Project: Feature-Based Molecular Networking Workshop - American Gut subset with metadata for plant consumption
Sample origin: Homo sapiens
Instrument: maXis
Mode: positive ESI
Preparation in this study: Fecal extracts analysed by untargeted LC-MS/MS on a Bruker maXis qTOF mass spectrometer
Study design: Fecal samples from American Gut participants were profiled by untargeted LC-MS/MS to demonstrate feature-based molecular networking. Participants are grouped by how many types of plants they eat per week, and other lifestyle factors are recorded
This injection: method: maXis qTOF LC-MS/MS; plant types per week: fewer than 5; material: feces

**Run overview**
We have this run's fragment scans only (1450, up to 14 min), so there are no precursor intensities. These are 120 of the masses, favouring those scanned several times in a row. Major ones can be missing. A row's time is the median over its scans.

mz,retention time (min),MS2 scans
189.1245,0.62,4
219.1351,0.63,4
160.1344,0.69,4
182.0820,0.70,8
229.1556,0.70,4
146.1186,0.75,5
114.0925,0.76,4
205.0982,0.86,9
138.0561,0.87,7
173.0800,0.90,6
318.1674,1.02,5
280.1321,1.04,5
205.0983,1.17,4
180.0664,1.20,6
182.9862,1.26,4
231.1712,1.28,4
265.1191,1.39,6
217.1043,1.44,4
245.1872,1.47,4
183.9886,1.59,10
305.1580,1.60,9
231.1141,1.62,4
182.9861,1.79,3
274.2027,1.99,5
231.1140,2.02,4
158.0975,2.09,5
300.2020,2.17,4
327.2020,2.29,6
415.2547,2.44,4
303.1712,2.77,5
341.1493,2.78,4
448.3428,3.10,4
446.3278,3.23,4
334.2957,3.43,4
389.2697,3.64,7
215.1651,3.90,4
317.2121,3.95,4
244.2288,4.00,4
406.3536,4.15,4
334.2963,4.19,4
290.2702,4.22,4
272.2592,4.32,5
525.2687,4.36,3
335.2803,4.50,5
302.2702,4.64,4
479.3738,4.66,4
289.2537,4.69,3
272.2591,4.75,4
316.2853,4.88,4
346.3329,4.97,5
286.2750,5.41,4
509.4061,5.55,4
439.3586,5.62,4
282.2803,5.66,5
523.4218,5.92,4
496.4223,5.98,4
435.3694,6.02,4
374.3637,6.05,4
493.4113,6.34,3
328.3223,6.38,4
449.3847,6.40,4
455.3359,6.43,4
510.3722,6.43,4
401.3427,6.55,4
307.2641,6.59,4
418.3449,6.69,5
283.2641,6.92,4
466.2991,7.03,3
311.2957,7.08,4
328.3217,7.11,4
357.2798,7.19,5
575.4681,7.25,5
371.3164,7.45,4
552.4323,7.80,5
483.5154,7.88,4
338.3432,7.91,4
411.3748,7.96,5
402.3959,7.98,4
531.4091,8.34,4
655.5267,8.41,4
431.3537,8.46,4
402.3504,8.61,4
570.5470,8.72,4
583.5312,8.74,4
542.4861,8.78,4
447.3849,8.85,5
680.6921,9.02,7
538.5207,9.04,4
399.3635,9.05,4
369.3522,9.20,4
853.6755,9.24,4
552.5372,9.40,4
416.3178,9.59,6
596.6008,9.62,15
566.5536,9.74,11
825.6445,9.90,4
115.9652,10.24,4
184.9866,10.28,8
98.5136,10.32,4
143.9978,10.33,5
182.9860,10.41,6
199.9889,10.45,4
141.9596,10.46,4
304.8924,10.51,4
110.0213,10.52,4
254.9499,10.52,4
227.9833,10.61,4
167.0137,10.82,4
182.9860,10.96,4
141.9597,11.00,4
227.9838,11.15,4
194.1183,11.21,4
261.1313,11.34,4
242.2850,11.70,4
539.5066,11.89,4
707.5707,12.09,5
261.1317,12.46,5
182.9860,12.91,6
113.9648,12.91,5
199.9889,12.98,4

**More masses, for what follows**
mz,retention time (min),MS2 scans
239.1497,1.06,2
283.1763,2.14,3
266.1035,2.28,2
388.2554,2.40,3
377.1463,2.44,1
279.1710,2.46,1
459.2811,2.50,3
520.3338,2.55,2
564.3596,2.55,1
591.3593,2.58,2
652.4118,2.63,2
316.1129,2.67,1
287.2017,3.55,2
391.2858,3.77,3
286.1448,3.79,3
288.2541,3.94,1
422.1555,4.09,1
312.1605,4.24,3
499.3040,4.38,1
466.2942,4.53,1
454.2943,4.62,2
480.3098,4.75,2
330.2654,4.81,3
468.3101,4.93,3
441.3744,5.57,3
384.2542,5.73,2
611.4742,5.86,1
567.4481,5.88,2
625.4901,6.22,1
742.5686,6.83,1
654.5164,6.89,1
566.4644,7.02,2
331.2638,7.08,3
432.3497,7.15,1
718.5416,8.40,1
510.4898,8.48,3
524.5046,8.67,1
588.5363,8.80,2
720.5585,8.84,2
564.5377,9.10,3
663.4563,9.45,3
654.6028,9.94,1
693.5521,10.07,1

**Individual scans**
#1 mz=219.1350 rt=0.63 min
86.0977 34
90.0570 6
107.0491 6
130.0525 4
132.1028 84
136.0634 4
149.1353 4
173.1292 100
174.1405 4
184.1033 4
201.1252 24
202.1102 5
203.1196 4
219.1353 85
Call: Tentatively Serylleucine, CC(C)CC(NC(=O)C(N)CO)C(=O)O or a related isomer (C9H18N2O4, [M+H]+). Likely class: Carboxylic acids and derivatives.
Peak formulas, by exact mass:
  86.0977: C5H12N+
  107.0491: C7H7O+
  132.1028: C6H14NO2+ (C3H5NO2 lost)
  173.1292: C8H17N2O2+ (CH2O2 lost)
  201.1252: C9H17N2O3+ (H2O lost)
  219.1353: C9H19N2O4+ precursor

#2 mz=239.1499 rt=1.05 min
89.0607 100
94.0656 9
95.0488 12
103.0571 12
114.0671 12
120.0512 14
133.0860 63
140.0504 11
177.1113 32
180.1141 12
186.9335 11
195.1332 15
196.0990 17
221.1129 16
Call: [M+H]+ of C10H22O6; probably pentaethylene glycol, OCCOCCOCCOCCOCCO or a near isomer.
Structure candidates for C10H22O6 [M+H]+, most likely first:
  pentaethylene glycol, OCCOCCOCCOCCOCCO 43%
  none of these 57%
Peak formulas, by exact mass:
  89.0607: C4H9O2+
  95.0488: C6H7O+
  133.0860: C6H13O3+

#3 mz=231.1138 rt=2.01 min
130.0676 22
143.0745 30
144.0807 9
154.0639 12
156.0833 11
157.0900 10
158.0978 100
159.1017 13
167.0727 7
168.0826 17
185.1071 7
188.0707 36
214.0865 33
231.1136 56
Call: Tentative: Tetrahydroharman-3-carboxylic acid (C13H14N2O2, [M+H]+), CC1NC(C(=O)O)Cc2c1[nH]c1ccccc21, or a close isomer. Compound class: Alkaloids and derivatives / Harmala alkaloids.
Peak formulas, by exact mass:
  143.0745: C10H9N+•
  158.0978: C11H12N+ (C2H3NO2 lost)
  168.0826: C12H10N+ (CH5NO2 lost)
  188.0707: C11H10NO2+ (C2H5N lost)
  214.0865: C13H12NO2+ (NH3 lost)
  231.1136: C13H15N2O2+ precursor

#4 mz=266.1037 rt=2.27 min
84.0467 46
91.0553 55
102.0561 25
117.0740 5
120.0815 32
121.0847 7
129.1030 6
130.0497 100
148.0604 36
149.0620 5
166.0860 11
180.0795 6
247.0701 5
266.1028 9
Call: [M+H]+ of C13H15NO5, probably N-Phenylacetylglutamic acid, O=C(O)CCC(NC(=O)Cc1ccccc1)C(=O)O. Likely class: Carboxylic acids and derivatives.
Structure candidates for C13H15NO5 [M+H]+, most likely first:
  N-Phenylacetylglutamic acid, O=C(O)CCC(NC(=O)Cc1ccccc1)C(=O)O 81%
  none of these 19%
Peak formulas, by exact mass:
  91.0553: C7H7+ benzyl/tropylium
  102.0561: C4H8NO2+
  120.0815: C8H10N+
  130.0497: C5H8NO3+
  148.0604: C5H10NO4+ (*NC(CCC(=O)O)C(=O)O)
  266.1028: C13H16NO5+ precursor

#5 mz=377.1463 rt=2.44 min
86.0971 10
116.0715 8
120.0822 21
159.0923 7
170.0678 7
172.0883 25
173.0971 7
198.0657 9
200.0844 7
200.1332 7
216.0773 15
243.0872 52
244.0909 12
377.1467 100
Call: Tentatively Riboflavin, Cc1cc2nc3c(=O)[nH]c(=O)nc-3n(CC(O)C(O)C(O)CO)c2cc1C (C17H20N4O6, [M+H]+). Likely class: Pteridines and derivatives.
Structure candidates for C17H20N4O6 [M+H]+, most likely first:
  Riboflavin, Cc1cc2nc3c(=O)[nH]c(=O)nc-3n(CC(O)C(O)C(O)CO)c2cc1C 63%
  Cc1cc2nc3[nH]c(=O)n(CC(O)C(O)C(O)CO)c(=O)c3nc2cc1C 9%
  Cc1cc2nc(-c3nnco3)c(=O)n(CC(O)C(O)C(O)CO)c2cc1C 8%
  Cc1cccc2c1nc1c(=O)n(C)c(=O)nc-1n2CC(O)C(O)C(O)CO 5%
  Cc1cc2nc3c(=O)[nH]c(=O)[nH]c3nc2cc1CCC(O)C(O)C(O)CO 3%
  none of these 12%
Peak formulas, by exact mass:
  86.0971: C5H12N+
  116.0715: C5H10NO2+
  120.0822: C8H10N+
  159.0923: C10H11N2+
  170.0678: C4H12NO6+
  172.0883: C10H10N3+
  173.0971: C12H13O+
  198.0657: C8H10N2O4+•
  200.0844: C13H12O2+•
  216.0773: C11H10N3O2+
  243.0872: C11H15O6+
  377.1467: C17H21N4O6+ precursor

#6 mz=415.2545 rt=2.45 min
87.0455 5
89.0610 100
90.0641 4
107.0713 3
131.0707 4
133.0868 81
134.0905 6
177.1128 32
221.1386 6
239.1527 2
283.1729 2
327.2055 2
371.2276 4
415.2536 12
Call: [M+H]+, C18H38O10, C(COCCOCCOCCOCCOCCO)OCCOCCOCCO, Nonaethylene glycol [level 2]. Class: Organic oxygen compounds > Organooxygen compounds.
Peak formulas, by exact mass:
  87.0455: C4H7O2+
  89.0610: C4H9O2+ (*CCOCCO)
  107.0713: C4H11O3+ (*OCCOCCO)
  131.0707: C6H11O3+
  133.0868: C6H13O3+ (*CCOCCOCCO)
  177.1128: C8H17O4+ (*CCOCCOCCOCCO)
  221.1386: C10H21O5+ (*CCOCCOCCOCCOCCO)
  371.2276: C16H35O9+ (C2H4O lost)
  415.2536: C18H39O10+ precursor

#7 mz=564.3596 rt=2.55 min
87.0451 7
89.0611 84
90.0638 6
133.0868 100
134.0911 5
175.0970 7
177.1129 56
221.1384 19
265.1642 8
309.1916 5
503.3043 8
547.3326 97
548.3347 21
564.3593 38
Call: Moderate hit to dodecaethylene glycol, C(COCCOCCOCCOCCOCCOCCOCCOCCOCCO)OCCOCCO; C24H50O13 as [M+NH4]+. The formula is firmer than the structure. Belongs to Organic oxygen compounds > Organooxygen compounds.
Peak formulas, by exact mass:
  87.0451: C4H7O2+
  89.0611: C4H9O2+
  133.0868: C6H13O3+
  175.0970: C8H15O4+
  177.1129: C8H17O4+
  221.1384: C10H21O5+
  309.1916: C14H29O7+
  547.3326: C24H51O13+ (NH3 lost)
  564.3593: C24H54NO13+ precursor

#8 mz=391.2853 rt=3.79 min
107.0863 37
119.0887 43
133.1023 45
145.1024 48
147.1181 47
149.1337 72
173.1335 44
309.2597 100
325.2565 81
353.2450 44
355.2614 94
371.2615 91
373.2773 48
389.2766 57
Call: [M+H]+ of C24H38O4; probably 12-Ketolithocholic acid, CC(CCC(=O)O)C1CCC2C3CCC4CC(O)CCC4(C)C3CC(=O)C12C or a near isomer.

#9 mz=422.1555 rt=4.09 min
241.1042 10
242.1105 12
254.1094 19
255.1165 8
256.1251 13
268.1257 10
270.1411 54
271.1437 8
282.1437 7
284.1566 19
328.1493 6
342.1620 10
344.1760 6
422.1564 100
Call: Tentatively CC(C)c1nc(N(C)S(C)(=O)=O)nc(-c2ccc(F)cc2)c1C=CC1OCCO1 or a related isomer (C20H24FN3O4S, [M+H]+).
Peak formulas, by exact mass:
  242.1105: C14H13FN3+
  254.1094: C15H13FN3+
  256.1251: C15H15FN3+
  268.1257: C16H15FN3+
  270.1411: C16H17FN3+
  284.1566: C17H19FN3+
  342.1620: C19H21FN3O2+ (CH4O2S lost)
  344.1760: C19H24N2O4+•
  422.1564: C20H25FN3O4S+ precursor

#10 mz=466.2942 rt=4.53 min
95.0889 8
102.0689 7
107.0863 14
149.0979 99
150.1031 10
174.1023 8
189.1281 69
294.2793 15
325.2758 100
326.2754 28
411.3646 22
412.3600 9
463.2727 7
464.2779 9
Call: lysophosphatidylethanolamine; LPE 17:1; C22H44NO7P; [M+H]+.
Peak formulas, by exact mass:
  107.0863: C8H11+
  149.0979: C10H13O+
  189.1281: C13H17O+
  294.2793: C19H36NO+
  325.2758: C20H37O3+

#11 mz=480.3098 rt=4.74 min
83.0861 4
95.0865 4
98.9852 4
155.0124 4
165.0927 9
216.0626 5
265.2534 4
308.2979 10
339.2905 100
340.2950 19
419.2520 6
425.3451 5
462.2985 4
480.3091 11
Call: lysophosphatidylethanolamine; LPE 18:1; C23H46NO7P; [M+H]+.
Peak formulas, by exact mass:
  95.0865: C7H11+
  98.9852: H4O4P+
  165.0927: C10H13O2+
  265.2534: C18H33O+
  308.2979: C20H38NO+
  339.2905: C21H39O3+
  480.3091: C23H47NO7P+ precursor

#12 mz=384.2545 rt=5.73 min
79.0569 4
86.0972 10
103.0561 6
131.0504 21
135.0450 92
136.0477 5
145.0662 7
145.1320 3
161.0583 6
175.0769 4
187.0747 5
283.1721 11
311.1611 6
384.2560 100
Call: [M+H]+ of C24H33NO3; probably guineensine, CC(C)CNC(=O)C=CC=CCCCCCCC=Cc1ccc2c(c1)OCO2 or a near isomer. Likely class: Benzodioxoles.
Peak formulas, by exact mass:
  86.0972: C5H12N+
  131.0504: C9H7O+
  135.0450: C8H7O2+
  145.0662: C10H9O+
  175.0769: C11H11O2+
  283.1721: C19H23O2+
  384.2560: C24H34NO3+ precursor

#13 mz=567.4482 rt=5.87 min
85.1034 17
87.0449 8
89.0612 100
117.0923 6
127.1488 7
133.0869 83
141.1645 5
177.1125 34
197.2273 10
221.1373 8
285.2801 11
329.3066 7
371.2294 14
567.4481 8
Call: Tentatively CCCCCCCCCCCCCCOCCOCCOCCOCCOCCOCCOCCOCCO or a related isomer (C30H62O9, [M+H]+). Likely class: Organooxygen compounds.
Structure candidates for C30H62O9 [M+H]+, most likely first:
  CCCCCCCCCCCCCCOCCOCCOCCOCCOCCOCCOCCOCCO 30%
  none of these 70%
Peak formulas, by exact mass:
  87.0449: C4H7O2+
  89.0612: C4H9O2+
  117.0923: C6H13O2+
  127.1488: C9H19+
  133.0869: C6H13O3+
  141.1645: C10H21+
  177.1125: C8H17O4+
  197.2273: C14H29+
  285.2801: C18H37O2+
  329.3066: C20H41O3+
  371.2294: C16H35O9+
  567.4481: C30H63O9+ precursor

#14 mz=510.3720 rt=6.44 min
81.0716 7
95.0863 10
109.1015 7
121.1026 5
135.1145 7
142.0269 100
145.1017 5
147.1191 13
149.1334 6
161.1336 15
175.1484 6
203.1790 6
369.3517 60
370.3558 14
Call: C29H52NO4P, [M+H]+, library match (level 2). SMILES CC(C)CCCC(C)C1CCC2C3CC=C4CC(OP(=O)(O)OCCN)CCC4(C)C3CCC12C.
Peak formulas, by exact mass:
  95.0863: C7H11+
  109.1015: C8H13+
  121.1026: C9H13+
  142.0269: C2H9NO4P+
  145.1017: C11H13+
  149.1334: C11H17+
  161.1336: C12H17+
  175.1484: C13H19+
  369.3517: C27H45+ (*C1CCC2(C)C(=CCC3C2CCC2(C)C(C(C)CCCC(C)C)CCC32)C1)

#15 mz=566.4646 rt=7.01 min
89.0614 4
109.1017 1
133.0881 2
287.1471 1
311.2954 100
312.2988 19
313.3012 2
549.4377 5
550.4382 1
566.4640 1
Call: [M+NH4]+ of C30H60O8; probably CCCCCCCCCCCCCCCCCC(=O)OCCOCCOCCOCCOCCOCCO or a near isomer. Likely class: Fatty Acyls.
Peak formulas, by exact mass:
  311.2954: C20H39O2+
  549.4377: C30H61O8+ (NH3 lost)
  566.4640: C30H64NO8+ precursor

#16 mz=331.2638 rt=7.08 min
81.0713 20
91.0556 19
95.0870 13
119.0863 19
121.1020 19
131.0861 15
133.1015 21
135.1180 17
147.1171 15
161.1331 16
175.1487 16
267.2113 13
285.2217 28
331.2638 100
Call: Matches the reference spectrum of FA 20:5 ethyl ester: C22H34O2, ion [M+H]+.
Peak formulas, by exact mass:
  81.0713: C6H9+
  91.0556: C7H7+
  95.0870: C7H11+
  119.0863: C9H11+
  121.1020: C9H13+
  131.0861: C10H11+
  133.1015: C10H13+
  135.1180: C10H15+
  147.1171: C11H15+
  161.1331: C12H17+
  175.1487: C13H19+
  267.2113: C20H27+
  285.2217: C20H29O+ (C2H6O lost)
  331.2638: C22H35O2+ precursor

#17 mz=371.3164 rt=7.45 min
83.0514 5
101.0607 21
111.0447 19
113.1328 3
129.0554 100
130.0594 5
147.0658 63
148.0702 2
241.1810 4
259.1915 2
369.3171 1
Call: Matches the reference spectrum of Di(2-ethylhexyl) adipate. Formula C22H42O4, ion [M+H]+, structure C(CCC)C(CC)COC(=O)CCCCC(=O)OCC(CC)CCCC. Class: Lipids and lipid-like molecules / Fatty Acyls.
Peak formulas, by exact mass:
  101.0607: C5H9O2+
  111.0447: C6H7O2+
  129.0554: C6H9O3+
  147.0658: C6H11O4+
  241.1810: C14H25O3+ (*C(=O)CCCCC(=O)OCC(CC)CCCC)
  259.1915: C14H27O4+ (*OC(=O)CCCCC(=O)OCC(CC)CCCC)

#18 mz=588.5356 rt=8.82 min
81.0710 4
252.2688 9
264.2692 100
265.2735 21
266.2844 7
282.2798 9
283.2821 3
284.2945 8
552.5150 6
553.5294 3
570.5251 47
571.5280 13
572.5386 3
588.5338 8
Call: Tentatively the lipid Cer 38:4;O2 (C38H69NO3, [M+H]+).
Peak formulas, by exact mass:
  81.0710: C6H9+
  252.2688: C17H34N+
  264.2692: C18H34N+
  266.2844: C18H36N+
  282.2798: C18H36NO+
  552.5150: C38H66NO+ (2 H2O lost)
  570.5251: C38H68NO2+ (H2O lost)
  588.5338: C38H70NO3+ precursor

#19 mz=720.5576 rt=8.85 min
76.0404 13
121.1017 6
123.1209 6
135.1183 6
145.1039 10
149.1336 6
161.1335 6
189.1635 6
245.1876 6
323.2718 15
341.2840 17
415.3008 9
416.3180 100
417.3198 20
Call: Tentatively CCC=CCC=CCC=CCC=CCCCCCCC(=O)OC1CCC2(C)C(CCC3C2CCC2(C)C(C(C)CCC(=O)NCC(=O)O)CCC32)C1 or a related isomer (C46H73NO5, [M+H]+). Likely class: Steroids and steroid derivatives.
Peak formulas, by exact mass:
  76.0404: C2H6NO2+
  121.1017: C9H13+
  135.1183: C10H15+
  149.1336: C11H17+
  161.1335: C12H17+
  341.2840: C24H37O+
  415.3008: C30H39O+
  416.3180: C26H42NO3+

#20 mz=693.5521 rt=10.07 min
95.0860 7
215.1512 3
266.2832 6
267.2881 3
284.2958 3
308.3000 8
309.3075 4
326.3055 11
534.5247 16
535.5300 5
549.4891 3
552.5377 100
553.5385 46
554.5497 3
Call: Likely the lipid PE-Cer 35:0;O3 (C37H77N2O7P, [M+H]+).
Peak formulas, by exact mass:
  95.0860: C7H11+
  326.3055: C20H40NO2+
  534.5247: C35H68NO2+
  552.5377: C35H70NO3+

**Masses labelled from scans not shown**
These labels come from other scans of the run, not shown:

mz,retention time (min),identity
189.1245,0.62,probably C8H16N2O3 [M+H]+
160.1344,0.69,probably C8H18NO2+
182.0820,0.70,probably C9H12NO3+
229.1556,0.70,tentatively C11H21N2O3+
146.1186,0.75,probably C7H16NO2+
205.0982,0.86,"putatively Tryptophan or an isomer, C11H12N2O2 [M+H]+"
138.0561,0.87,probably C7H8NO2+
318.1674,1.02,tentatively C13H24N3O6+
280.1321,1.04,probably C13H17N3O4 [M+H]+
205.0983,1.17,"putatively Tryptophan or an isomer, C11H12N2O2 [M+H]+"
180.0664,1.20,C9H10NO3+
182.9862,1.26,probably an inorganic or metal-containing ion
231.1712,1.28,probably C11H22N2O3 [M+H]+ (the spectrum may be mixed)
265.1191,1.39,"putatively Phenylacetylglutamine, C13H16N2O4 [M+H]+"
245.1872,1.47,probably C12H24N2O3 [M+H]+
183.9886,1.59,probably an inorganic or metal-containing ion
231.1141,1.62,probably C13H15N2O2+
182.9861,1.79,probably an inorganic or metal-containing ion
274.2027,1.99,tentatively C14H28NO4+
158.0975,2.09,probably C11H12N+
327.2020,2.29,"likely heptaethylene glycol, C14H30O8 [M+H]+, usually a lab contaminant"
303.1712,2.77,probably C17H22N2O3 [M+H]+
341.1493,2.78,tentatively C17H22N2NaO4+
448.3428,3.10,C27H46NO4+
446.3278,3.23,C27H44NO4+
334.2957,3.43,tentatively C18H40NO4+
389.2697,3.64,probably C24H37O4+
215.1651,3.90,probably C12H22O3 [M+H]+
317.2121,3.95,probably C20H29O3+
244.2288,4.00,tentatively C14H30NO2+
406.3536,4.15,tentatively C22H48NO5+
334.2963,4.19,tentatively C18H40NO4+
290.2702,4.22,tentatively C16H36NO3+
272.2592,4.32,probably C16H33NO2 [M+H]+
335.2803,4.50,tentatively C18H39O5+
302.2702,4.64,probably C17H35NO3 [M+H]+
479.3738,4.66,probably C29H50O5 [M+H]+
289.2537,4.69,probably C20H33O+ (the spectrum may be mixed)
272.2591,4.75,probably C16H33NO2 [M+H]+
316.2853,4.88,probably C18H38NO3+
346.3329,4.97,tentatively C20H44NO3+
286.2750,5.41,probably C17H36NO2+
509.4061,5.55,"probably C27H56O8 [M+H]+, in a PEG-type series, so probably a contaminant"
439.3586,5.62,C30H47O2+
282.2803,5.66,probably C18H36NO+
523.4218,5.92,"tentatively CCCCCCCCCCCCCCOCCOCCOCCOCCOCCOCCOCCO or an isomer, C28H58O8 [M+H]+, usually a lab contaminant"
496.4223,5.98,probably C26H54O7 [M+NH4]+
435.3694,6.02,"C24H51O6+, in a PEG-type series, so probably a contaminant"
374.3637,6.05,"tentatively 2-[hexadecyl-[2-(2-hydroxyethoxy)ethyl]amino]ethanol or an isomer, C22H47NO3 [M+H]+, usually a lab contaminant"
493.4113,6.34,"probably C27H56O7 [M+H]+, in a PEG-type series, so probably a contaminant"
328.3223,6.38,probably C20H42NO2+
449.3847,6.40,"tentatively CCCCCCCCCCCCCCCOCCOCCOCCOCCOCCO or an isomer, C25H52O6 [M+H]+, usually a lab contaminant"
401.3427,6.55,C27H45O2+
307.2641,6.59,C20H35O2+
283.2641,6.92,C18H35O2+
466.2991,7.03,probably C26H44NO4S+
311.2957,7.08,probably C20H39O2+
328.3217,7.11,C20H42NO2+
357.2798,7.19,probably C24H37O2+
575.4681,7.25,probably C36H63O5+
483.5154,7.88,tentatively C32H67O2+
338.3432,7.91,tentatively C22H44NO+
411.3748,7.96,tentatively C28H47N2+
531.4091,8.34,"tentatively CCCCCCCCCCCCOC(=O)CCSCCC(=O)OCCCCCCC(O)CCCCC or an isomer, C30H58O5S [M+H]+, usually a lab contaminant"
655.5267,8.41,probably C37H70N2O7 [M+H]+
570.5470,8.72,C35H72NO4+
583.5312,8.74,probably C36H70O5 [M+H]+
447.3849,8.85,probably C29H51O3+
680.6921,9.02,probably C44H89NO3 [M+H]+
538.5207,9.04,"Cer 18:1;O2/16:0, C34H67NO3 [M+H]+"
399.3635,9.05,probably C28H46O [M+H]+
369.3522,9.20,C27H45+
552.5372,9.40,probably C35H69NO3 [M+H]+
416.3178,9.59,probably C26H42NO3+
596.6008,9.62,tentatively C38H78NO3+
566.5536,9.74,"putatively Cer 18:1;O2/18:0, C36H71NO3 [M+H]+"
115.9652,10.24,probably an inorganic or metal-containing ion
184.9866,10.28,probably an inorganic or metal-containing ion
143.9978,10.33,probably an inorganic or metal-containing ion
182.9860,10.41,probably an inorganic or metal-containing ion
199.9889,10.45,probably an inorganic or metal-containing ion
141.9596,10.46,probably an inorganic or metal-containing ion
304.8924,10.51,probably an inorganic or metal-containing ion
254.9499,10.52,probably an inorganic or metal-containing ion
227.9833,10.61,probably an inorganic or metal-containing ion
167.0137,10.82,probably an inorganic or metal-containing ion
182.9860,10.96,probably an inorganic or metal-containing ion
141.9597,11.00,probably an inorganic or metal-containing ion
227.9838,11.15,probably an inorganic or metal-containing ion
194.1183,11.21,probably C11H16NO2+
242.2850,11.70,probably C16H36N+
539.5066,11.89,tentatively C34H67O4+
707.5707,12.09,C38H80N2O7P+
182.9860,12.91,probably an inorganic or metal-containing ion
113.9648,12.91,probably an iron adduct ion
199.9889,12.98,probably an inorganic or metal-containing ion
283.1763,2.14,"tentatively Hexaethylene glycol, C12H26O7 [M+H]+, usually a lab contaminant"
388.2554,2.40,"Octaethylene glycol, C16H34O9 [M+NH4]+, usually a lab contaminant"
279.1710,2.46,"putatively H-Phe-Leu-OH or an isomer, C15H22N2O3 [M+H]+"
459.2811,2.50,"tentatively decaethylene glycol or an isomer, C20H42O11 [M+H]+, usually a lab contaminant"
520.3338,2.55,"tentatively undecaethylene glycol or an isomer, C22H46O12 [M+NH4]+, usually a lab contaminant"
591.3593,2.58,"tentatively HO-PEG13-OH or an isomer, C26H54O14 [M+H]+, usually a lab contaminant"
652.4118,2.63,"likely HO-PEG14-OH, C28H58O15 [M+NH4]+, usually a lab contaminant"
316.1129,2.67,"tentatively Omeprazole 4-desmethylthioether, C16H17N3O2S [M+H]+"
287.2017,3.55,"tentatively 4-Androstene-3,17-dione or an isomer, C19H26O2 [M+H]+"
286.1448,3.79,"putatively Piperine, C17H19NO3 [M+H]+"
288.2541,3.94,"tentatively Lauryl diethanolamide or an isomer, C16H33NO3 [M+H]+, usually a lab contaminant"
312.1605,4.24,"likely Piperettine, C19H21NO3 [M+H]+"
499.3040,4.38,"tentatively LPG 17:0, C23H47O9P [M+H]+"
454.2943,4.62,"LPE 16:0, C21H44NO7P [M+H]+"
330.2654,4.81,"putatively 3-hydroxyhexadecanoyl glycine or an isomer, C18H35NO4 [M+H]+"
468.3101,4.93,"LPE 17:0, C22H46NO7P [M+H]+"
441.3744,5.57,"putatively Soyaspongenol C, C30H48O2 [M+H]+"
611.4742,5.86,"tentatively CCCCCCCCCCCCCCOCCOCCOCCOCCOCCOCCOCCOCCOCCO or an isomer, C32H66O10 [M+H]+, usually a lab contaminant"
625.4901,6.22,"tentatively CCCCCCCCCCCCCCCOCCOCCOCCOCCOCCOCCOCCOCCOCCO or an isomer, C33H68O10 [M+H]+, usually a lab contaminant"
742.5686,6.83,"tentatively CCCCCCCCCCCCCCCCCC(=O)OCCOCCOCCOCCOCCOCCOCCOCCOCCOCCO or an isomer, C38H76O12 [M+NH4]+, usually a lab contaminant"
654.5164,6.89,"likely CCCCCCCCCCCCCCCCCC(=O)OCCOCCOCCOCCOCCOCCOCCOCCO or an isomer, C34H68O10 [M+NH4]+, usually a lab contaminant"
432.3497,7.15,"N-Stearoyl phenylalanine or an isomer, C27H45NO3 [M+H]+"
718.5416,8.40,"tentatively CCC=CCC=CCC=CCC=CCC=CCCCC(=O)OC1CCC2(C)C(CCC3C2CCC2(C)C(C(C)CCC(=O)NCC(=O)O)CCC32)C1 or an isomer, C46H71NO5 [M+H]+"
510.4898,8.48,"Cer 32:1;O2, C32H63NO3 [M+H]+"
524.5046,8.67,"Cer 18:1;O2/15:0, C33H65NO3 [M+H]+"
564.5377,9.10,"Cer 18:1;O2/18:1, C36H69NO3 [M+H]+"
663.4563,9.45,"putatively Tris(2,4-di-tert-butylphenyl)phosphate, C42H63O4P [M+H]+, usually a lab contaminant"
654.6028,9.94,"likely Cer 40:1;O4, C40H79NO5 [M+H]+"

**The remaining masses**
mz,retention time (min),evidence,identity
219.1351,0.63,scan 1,"tentatively Serylleucine or an isomer, C9H18N2O4 [M+H]+"
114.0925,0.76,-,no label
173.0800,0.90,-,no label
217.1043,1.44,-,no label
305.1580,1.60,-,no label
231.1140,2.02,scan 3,"tentatively Tetrahydroharman-3-carboxylic acid or an isomer, C13H14N2O2 [M+H]+"
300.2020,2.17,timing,"probably [M+NH4]+ of the molecule that gives 283.1763 (tentatively Hexaethylene glycol), usually a lab contaminant"
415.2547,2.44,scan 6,"putatively Nonaethylene glycol, C18H38O10 [M+H]+, usually a lab contaminant"
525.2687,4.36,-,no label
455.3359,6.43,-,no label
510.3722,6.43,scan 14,"putatively CC(C)CCCC(C)C1CCC2C3CC=C4CC(OP(=O)(O)OCCN)CCC4(C)C3CCC12C, C29H52NO4P [M+H]+"
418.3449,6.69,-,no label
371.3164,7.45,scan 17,"putatively Di(2-ethylhexyl) adipate, C22H42O4 [M+H]+, usually a lab contaminant"
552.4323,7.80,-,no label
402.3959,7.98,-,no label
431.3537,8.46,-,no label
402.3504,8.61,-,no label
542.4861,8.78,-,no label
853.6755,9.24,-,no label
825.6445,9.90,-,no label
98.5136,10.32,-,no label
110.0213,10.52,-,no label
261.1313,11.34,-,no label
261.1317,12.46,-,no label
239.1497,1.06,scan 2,"likely pentaethylene glycol or an isomer, C10H22O6 [M+H]+, usually a lab contaminant"
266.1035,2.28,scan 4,"likely N-Phenylacetylglutamic acid, C13H15NO5 [M+H]+"
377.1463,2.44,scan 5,"tentatively Riboflavin, C17H20N4O6 [M+H]+"
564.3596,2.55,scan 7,"tentatively dodecaethylene glycol or an isomer, C24H50O13 [M+NH4]+, usually a lab contaminant"
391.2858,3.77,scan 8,"likely 12-Ketolithocholic acid or an isomer, C24H38O4 [M+H]+"
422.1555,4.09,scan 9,"tentatively CC(C)c1nc(N(C)S(C)(=O)=O)nc(-c2ccc(F)cc2)c1C=CC1OCCO1 or an isomer, C20H24FN3O4S [M+H]+"
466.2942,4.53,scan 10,"LPE 17:1, C22H44NO7P [M+H]+"
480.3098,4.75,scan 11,"LPE 18:1, C23H46NO7P [M+H]+"
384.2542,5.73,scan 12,"likely guineensine or an isomer, C24H33NO3 [M+H]+"
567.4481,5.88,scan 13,"tentatively CCCCCCCCCCCCCCOCCOCCOCCOCCOCCOCCOCCOCCO or an isomer, C30H62O9 [M+H]+, usually a lab contaminant"
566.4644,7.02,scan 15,"likely CCCCCCCCCCCCCCCCCC(=O)OCCOCCOCCOCCOCCOCCO or an isomer, C30H60O8 [M+NH4]+, usually a lab contaminant"
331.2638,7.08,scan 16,"putatively FA 20:5 ethyl ester, C22H34O2 [M+H]+"
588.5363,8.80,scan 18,"tentatively Cer 38:4;O2, C38H69NO3 [M+H]+"
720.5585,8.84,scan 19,"tentatively CCC=CCC=CCC=CCC=CCCCCCCC(=O)OC1CCC2(C)C(CCC3C2CCC2(C)C(C(C)CCC(=O)NCC(=O)O)CCC32)C1 or an isomer, C46H73NO5 [M+H]+"
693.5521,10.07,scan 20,"likely PE-Cer 35:0;O3, C37H77N2O7P [M+H]+"

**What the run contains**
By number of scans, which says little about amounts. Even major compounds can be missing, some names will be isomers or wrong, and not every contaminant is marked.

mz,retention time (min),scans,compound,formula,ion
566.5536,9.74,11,putatively Cer 18:1;O2/18:0,C36H71NO3,[M+H]+
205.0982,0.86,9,putatively Tryptophan or an isomer,C11H12N2O2,[M+H]+
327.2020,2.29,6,"likely heptaethylene glycol, usually a lab contaminant",C14H30O8,[M+H]+
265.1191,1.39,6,putatively Phenylacetylglutamine,C13H16N2O4,[M+H]+
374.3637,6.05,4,"tentatively 2-[hexadecyl-[2-(2-hydroxyethoxy)ethyl]amino]ethanol or an isomer, usually a lab contaminant",C22H47NO3,[M+H]+
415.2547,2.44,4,"putatively Nonaethylene glycol, usually a lab contaminant",C18H38O10,[M+H]+
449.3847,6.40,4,"tentatively CCCCCCCCCCCCCCCOCCOCCOCCOCCOCCO or an isomer, usually a lab contaminant",C25H52O6,[M+H]+
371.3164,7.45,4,"putatively Di(2-ethylhexyl) adipate, usually a lab contaminant",C22H42O4,[M+H]+
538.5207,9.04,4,Cer 18:1;O2/16:0,C34H67NO3,[M+H]+
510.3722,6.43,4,putatively CC(C)CCCC(C)C1CCC2C3CC=C4CC(OP(=O)(O)OCCN)CCC4(C)C3CCC12C,C29H52NO4P,[M+H]+
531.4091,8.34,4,"tentatively CCCCCCCCCCCCOC(=O)CCSCCC(=O)OCCCCCCC(O)CCCCC or an isomer, usually a lab contaminant",C30H58O5S,[M+H]+
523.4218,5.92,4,"tentatively CCCCCCCCCCCCCCOCCOCCOCCOCCOCCOCCOCCO or an isomer, usually a lab contaminant",C28H58O8,[M+H]+
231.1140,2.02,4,tentatively Tetrahydroharman-3-carboxylic acid or an isomer,C13H14N2O2,[M+H]+
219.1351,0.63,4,tentatively Serylleucine or an isomer,C9H18N2O4,[M+H]+
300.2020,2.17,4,"tentatively Hexaethylene glycol, usually a lab contaminant",C12H26O7,probably [M+NH4]+
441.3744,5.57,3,putatively Soyaspongenol C,C30H48O2,[M+H]+
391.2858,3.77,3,likely 12-Ketolithocholic acid or an isomer,C24H38O4,[M+H]+
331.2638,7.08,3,putatively FA 20:5 ethyl ester,C22H34O2,[M+H]+
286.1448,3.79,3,putatively Piperine,C17H19NO3,[M+H]+
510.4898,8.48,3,Cer 32:1;O2,C32H63NO3,[M+H]+
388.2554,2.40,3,"Octaethylene glycol, usually a lab contaminant",C16H34O9,[M+NH4]+
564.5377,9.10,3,Cer 18:1;O2/18:1,C36H69NO3,[M+H]+
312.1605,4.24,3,likely Piperettine,C19H21NO3,[M+H]+
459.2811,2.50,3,"tentatively decaethylene glycol or an isomer, usually a lab contaminant",C20H42O11,[M+H]+
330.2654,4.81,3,putatively 3-hydroxyhexadecanoyl glycine or an isomer,C18H35NO4,[M+H]+
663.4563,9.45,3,"putatively Tris(2,4-di-tert-butylphenyl)phosphate, usually a lab contaminant",C42H63O4P,[M+H]+
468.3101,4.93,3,LPE 17:0,C22H46NO7P,[M+H]+
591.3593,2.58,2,"tentatively HO-PEG13-OH or an isomer, usually a lab contaminant",C26H54O14,[M+H]+
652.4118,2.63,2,"likely HO-PEG14-OH, usually a lab contaminant",C28H58O15,[M+NH4]+
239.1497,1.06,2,"likely pentaethylene glycol or an isomer, usually a lab contaminant",C10H22O6,[M+H]+
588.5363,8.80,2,tentatively Cer 38:4;O2,C38H69NO3,[M+H]+
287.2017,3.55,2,"tentatively 4-Androstene-3,17-dione or an isomer",C19H26O2,[M+H]+
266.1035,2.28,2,likely N-Phenylacetylglutamic acid,C13H15NO5,[M+H]+
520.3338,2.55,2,"tentatively undecaethylene glycol or an isomer, usually a lab contaminant",C22H46O12,[M+NH4]+
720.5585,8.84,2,tentatively CCC=CCC=CCC=CCC=CCCCCCCC(=O)OC1CCC2(C)C(CCC3C2CCC2(C)C(C(C)CCC(=O)NCC(=O)O)CCC32)C1 or an isomer,C46H73NO5,[M+H]+
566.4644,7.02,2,"likely CCCCCCCCCCCCCCCCCC(=O)OCCOCCOCCOCCOCCOCCO or an isomer, usually a lab contaminant",C30H60O8,[M+NH4]+
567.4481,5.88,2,"tentatively CCCCCCCCCCCCCCOCCOCCOCCOCCOCCOCCOCCOCCO or an isomer, usually a lab contaminant",C30H62O9,[M+H]+
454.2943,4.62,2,LPE 16:0,C21H44NO7P,[M+H]+
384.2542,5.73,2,likely guineensine or an isomer,C24H33NO3,[M+H]+
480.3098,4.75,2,LPE 18:1,C23H46NO7P,[M+H]+
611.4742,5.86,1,"tentatively CCCCCCCCCCCCCCOCCOCCOCCOCCOCCOCCOCCOCCOCCO or an isomer, usually a lab contaminant",C32H66O10,[M+H]+
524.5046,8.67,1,Cer 18:1;O2/15:0,C33H65NO3,[M+H]+
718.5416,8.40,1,tentatively CCC=CCC=CCC=CCC=CCC=CCCCC(=O)OC1CCC2(C)C(CCC3C2CCC2(C)C(C(C)CCC(=O)NCC(=O)O)CCC32)C1 or an isomer,C46H71NO5,[M+H]+
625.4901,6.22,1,"tentatively CCCCCCCCCCCCCCCOCCOCCOCCOCCOCCOCCOCCOCCOCCO or an isomer, usually a lab contaminant",C33H68O10,[M+H]+
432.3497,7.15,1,N-Stearoyl phenylalanine or an isomer,C27H45NO3,[M+H]+
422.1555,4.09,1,tentatively CC(C)c1nc(N(C)S(C)(=O)=O)nc(-c2ccc(F)cc2)c1C=CC1OCCO1 or an isomer,C20H24FN3O4S,[M+H]+
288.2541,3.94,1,"tentatively Lauryl diethanolamide or an isomer, usually a lab contaminant",C16H33NO3,[M+H]+
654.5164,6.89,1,"likely CCCCCCCCCCCCCCCCCC(=O)OCCOCCOCCOCCOCCOCCOCCOCCO or an isomer, usually a lab contaminant",C34H68O10,[M+NH4]+
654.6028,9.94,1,likely Cer 40:1;O4,C40H79NO5,[M+H]+
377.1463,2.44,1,tentatively Riboflavin,C17H20N4O6,[M+H]+
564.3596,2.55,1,"tentatively dodecaethylene glycol or an isomer, usually a lab contaminant",C24H50O13,[M+NH4]+
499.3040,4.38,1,tentatively LPG 17:0,C23H47O9P,[M+H]+
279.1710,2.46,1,putatively H-Phe-Leu-OH or an isomer,C15H22N2O3,[M+H]+
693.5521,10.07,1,likely PE-Cer 35:0;O3,C37H77N2O7P,[M+H]+
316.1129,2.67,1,tentatively Omeprazole 4-desmethylthioether,C16H17N3O2S,[M+H]+
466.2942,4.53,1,LPE 17:1,C22H44NO7P,[M+H]+
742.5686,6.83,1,"tentatively CCCCCCCCCCCCCCCCCC(=O)OCCOCCOCCOCCOCCOCCOCCOCCOCCOCCO or an isomer, usually a lab contaminant",C38H76O12,[M+NH4]+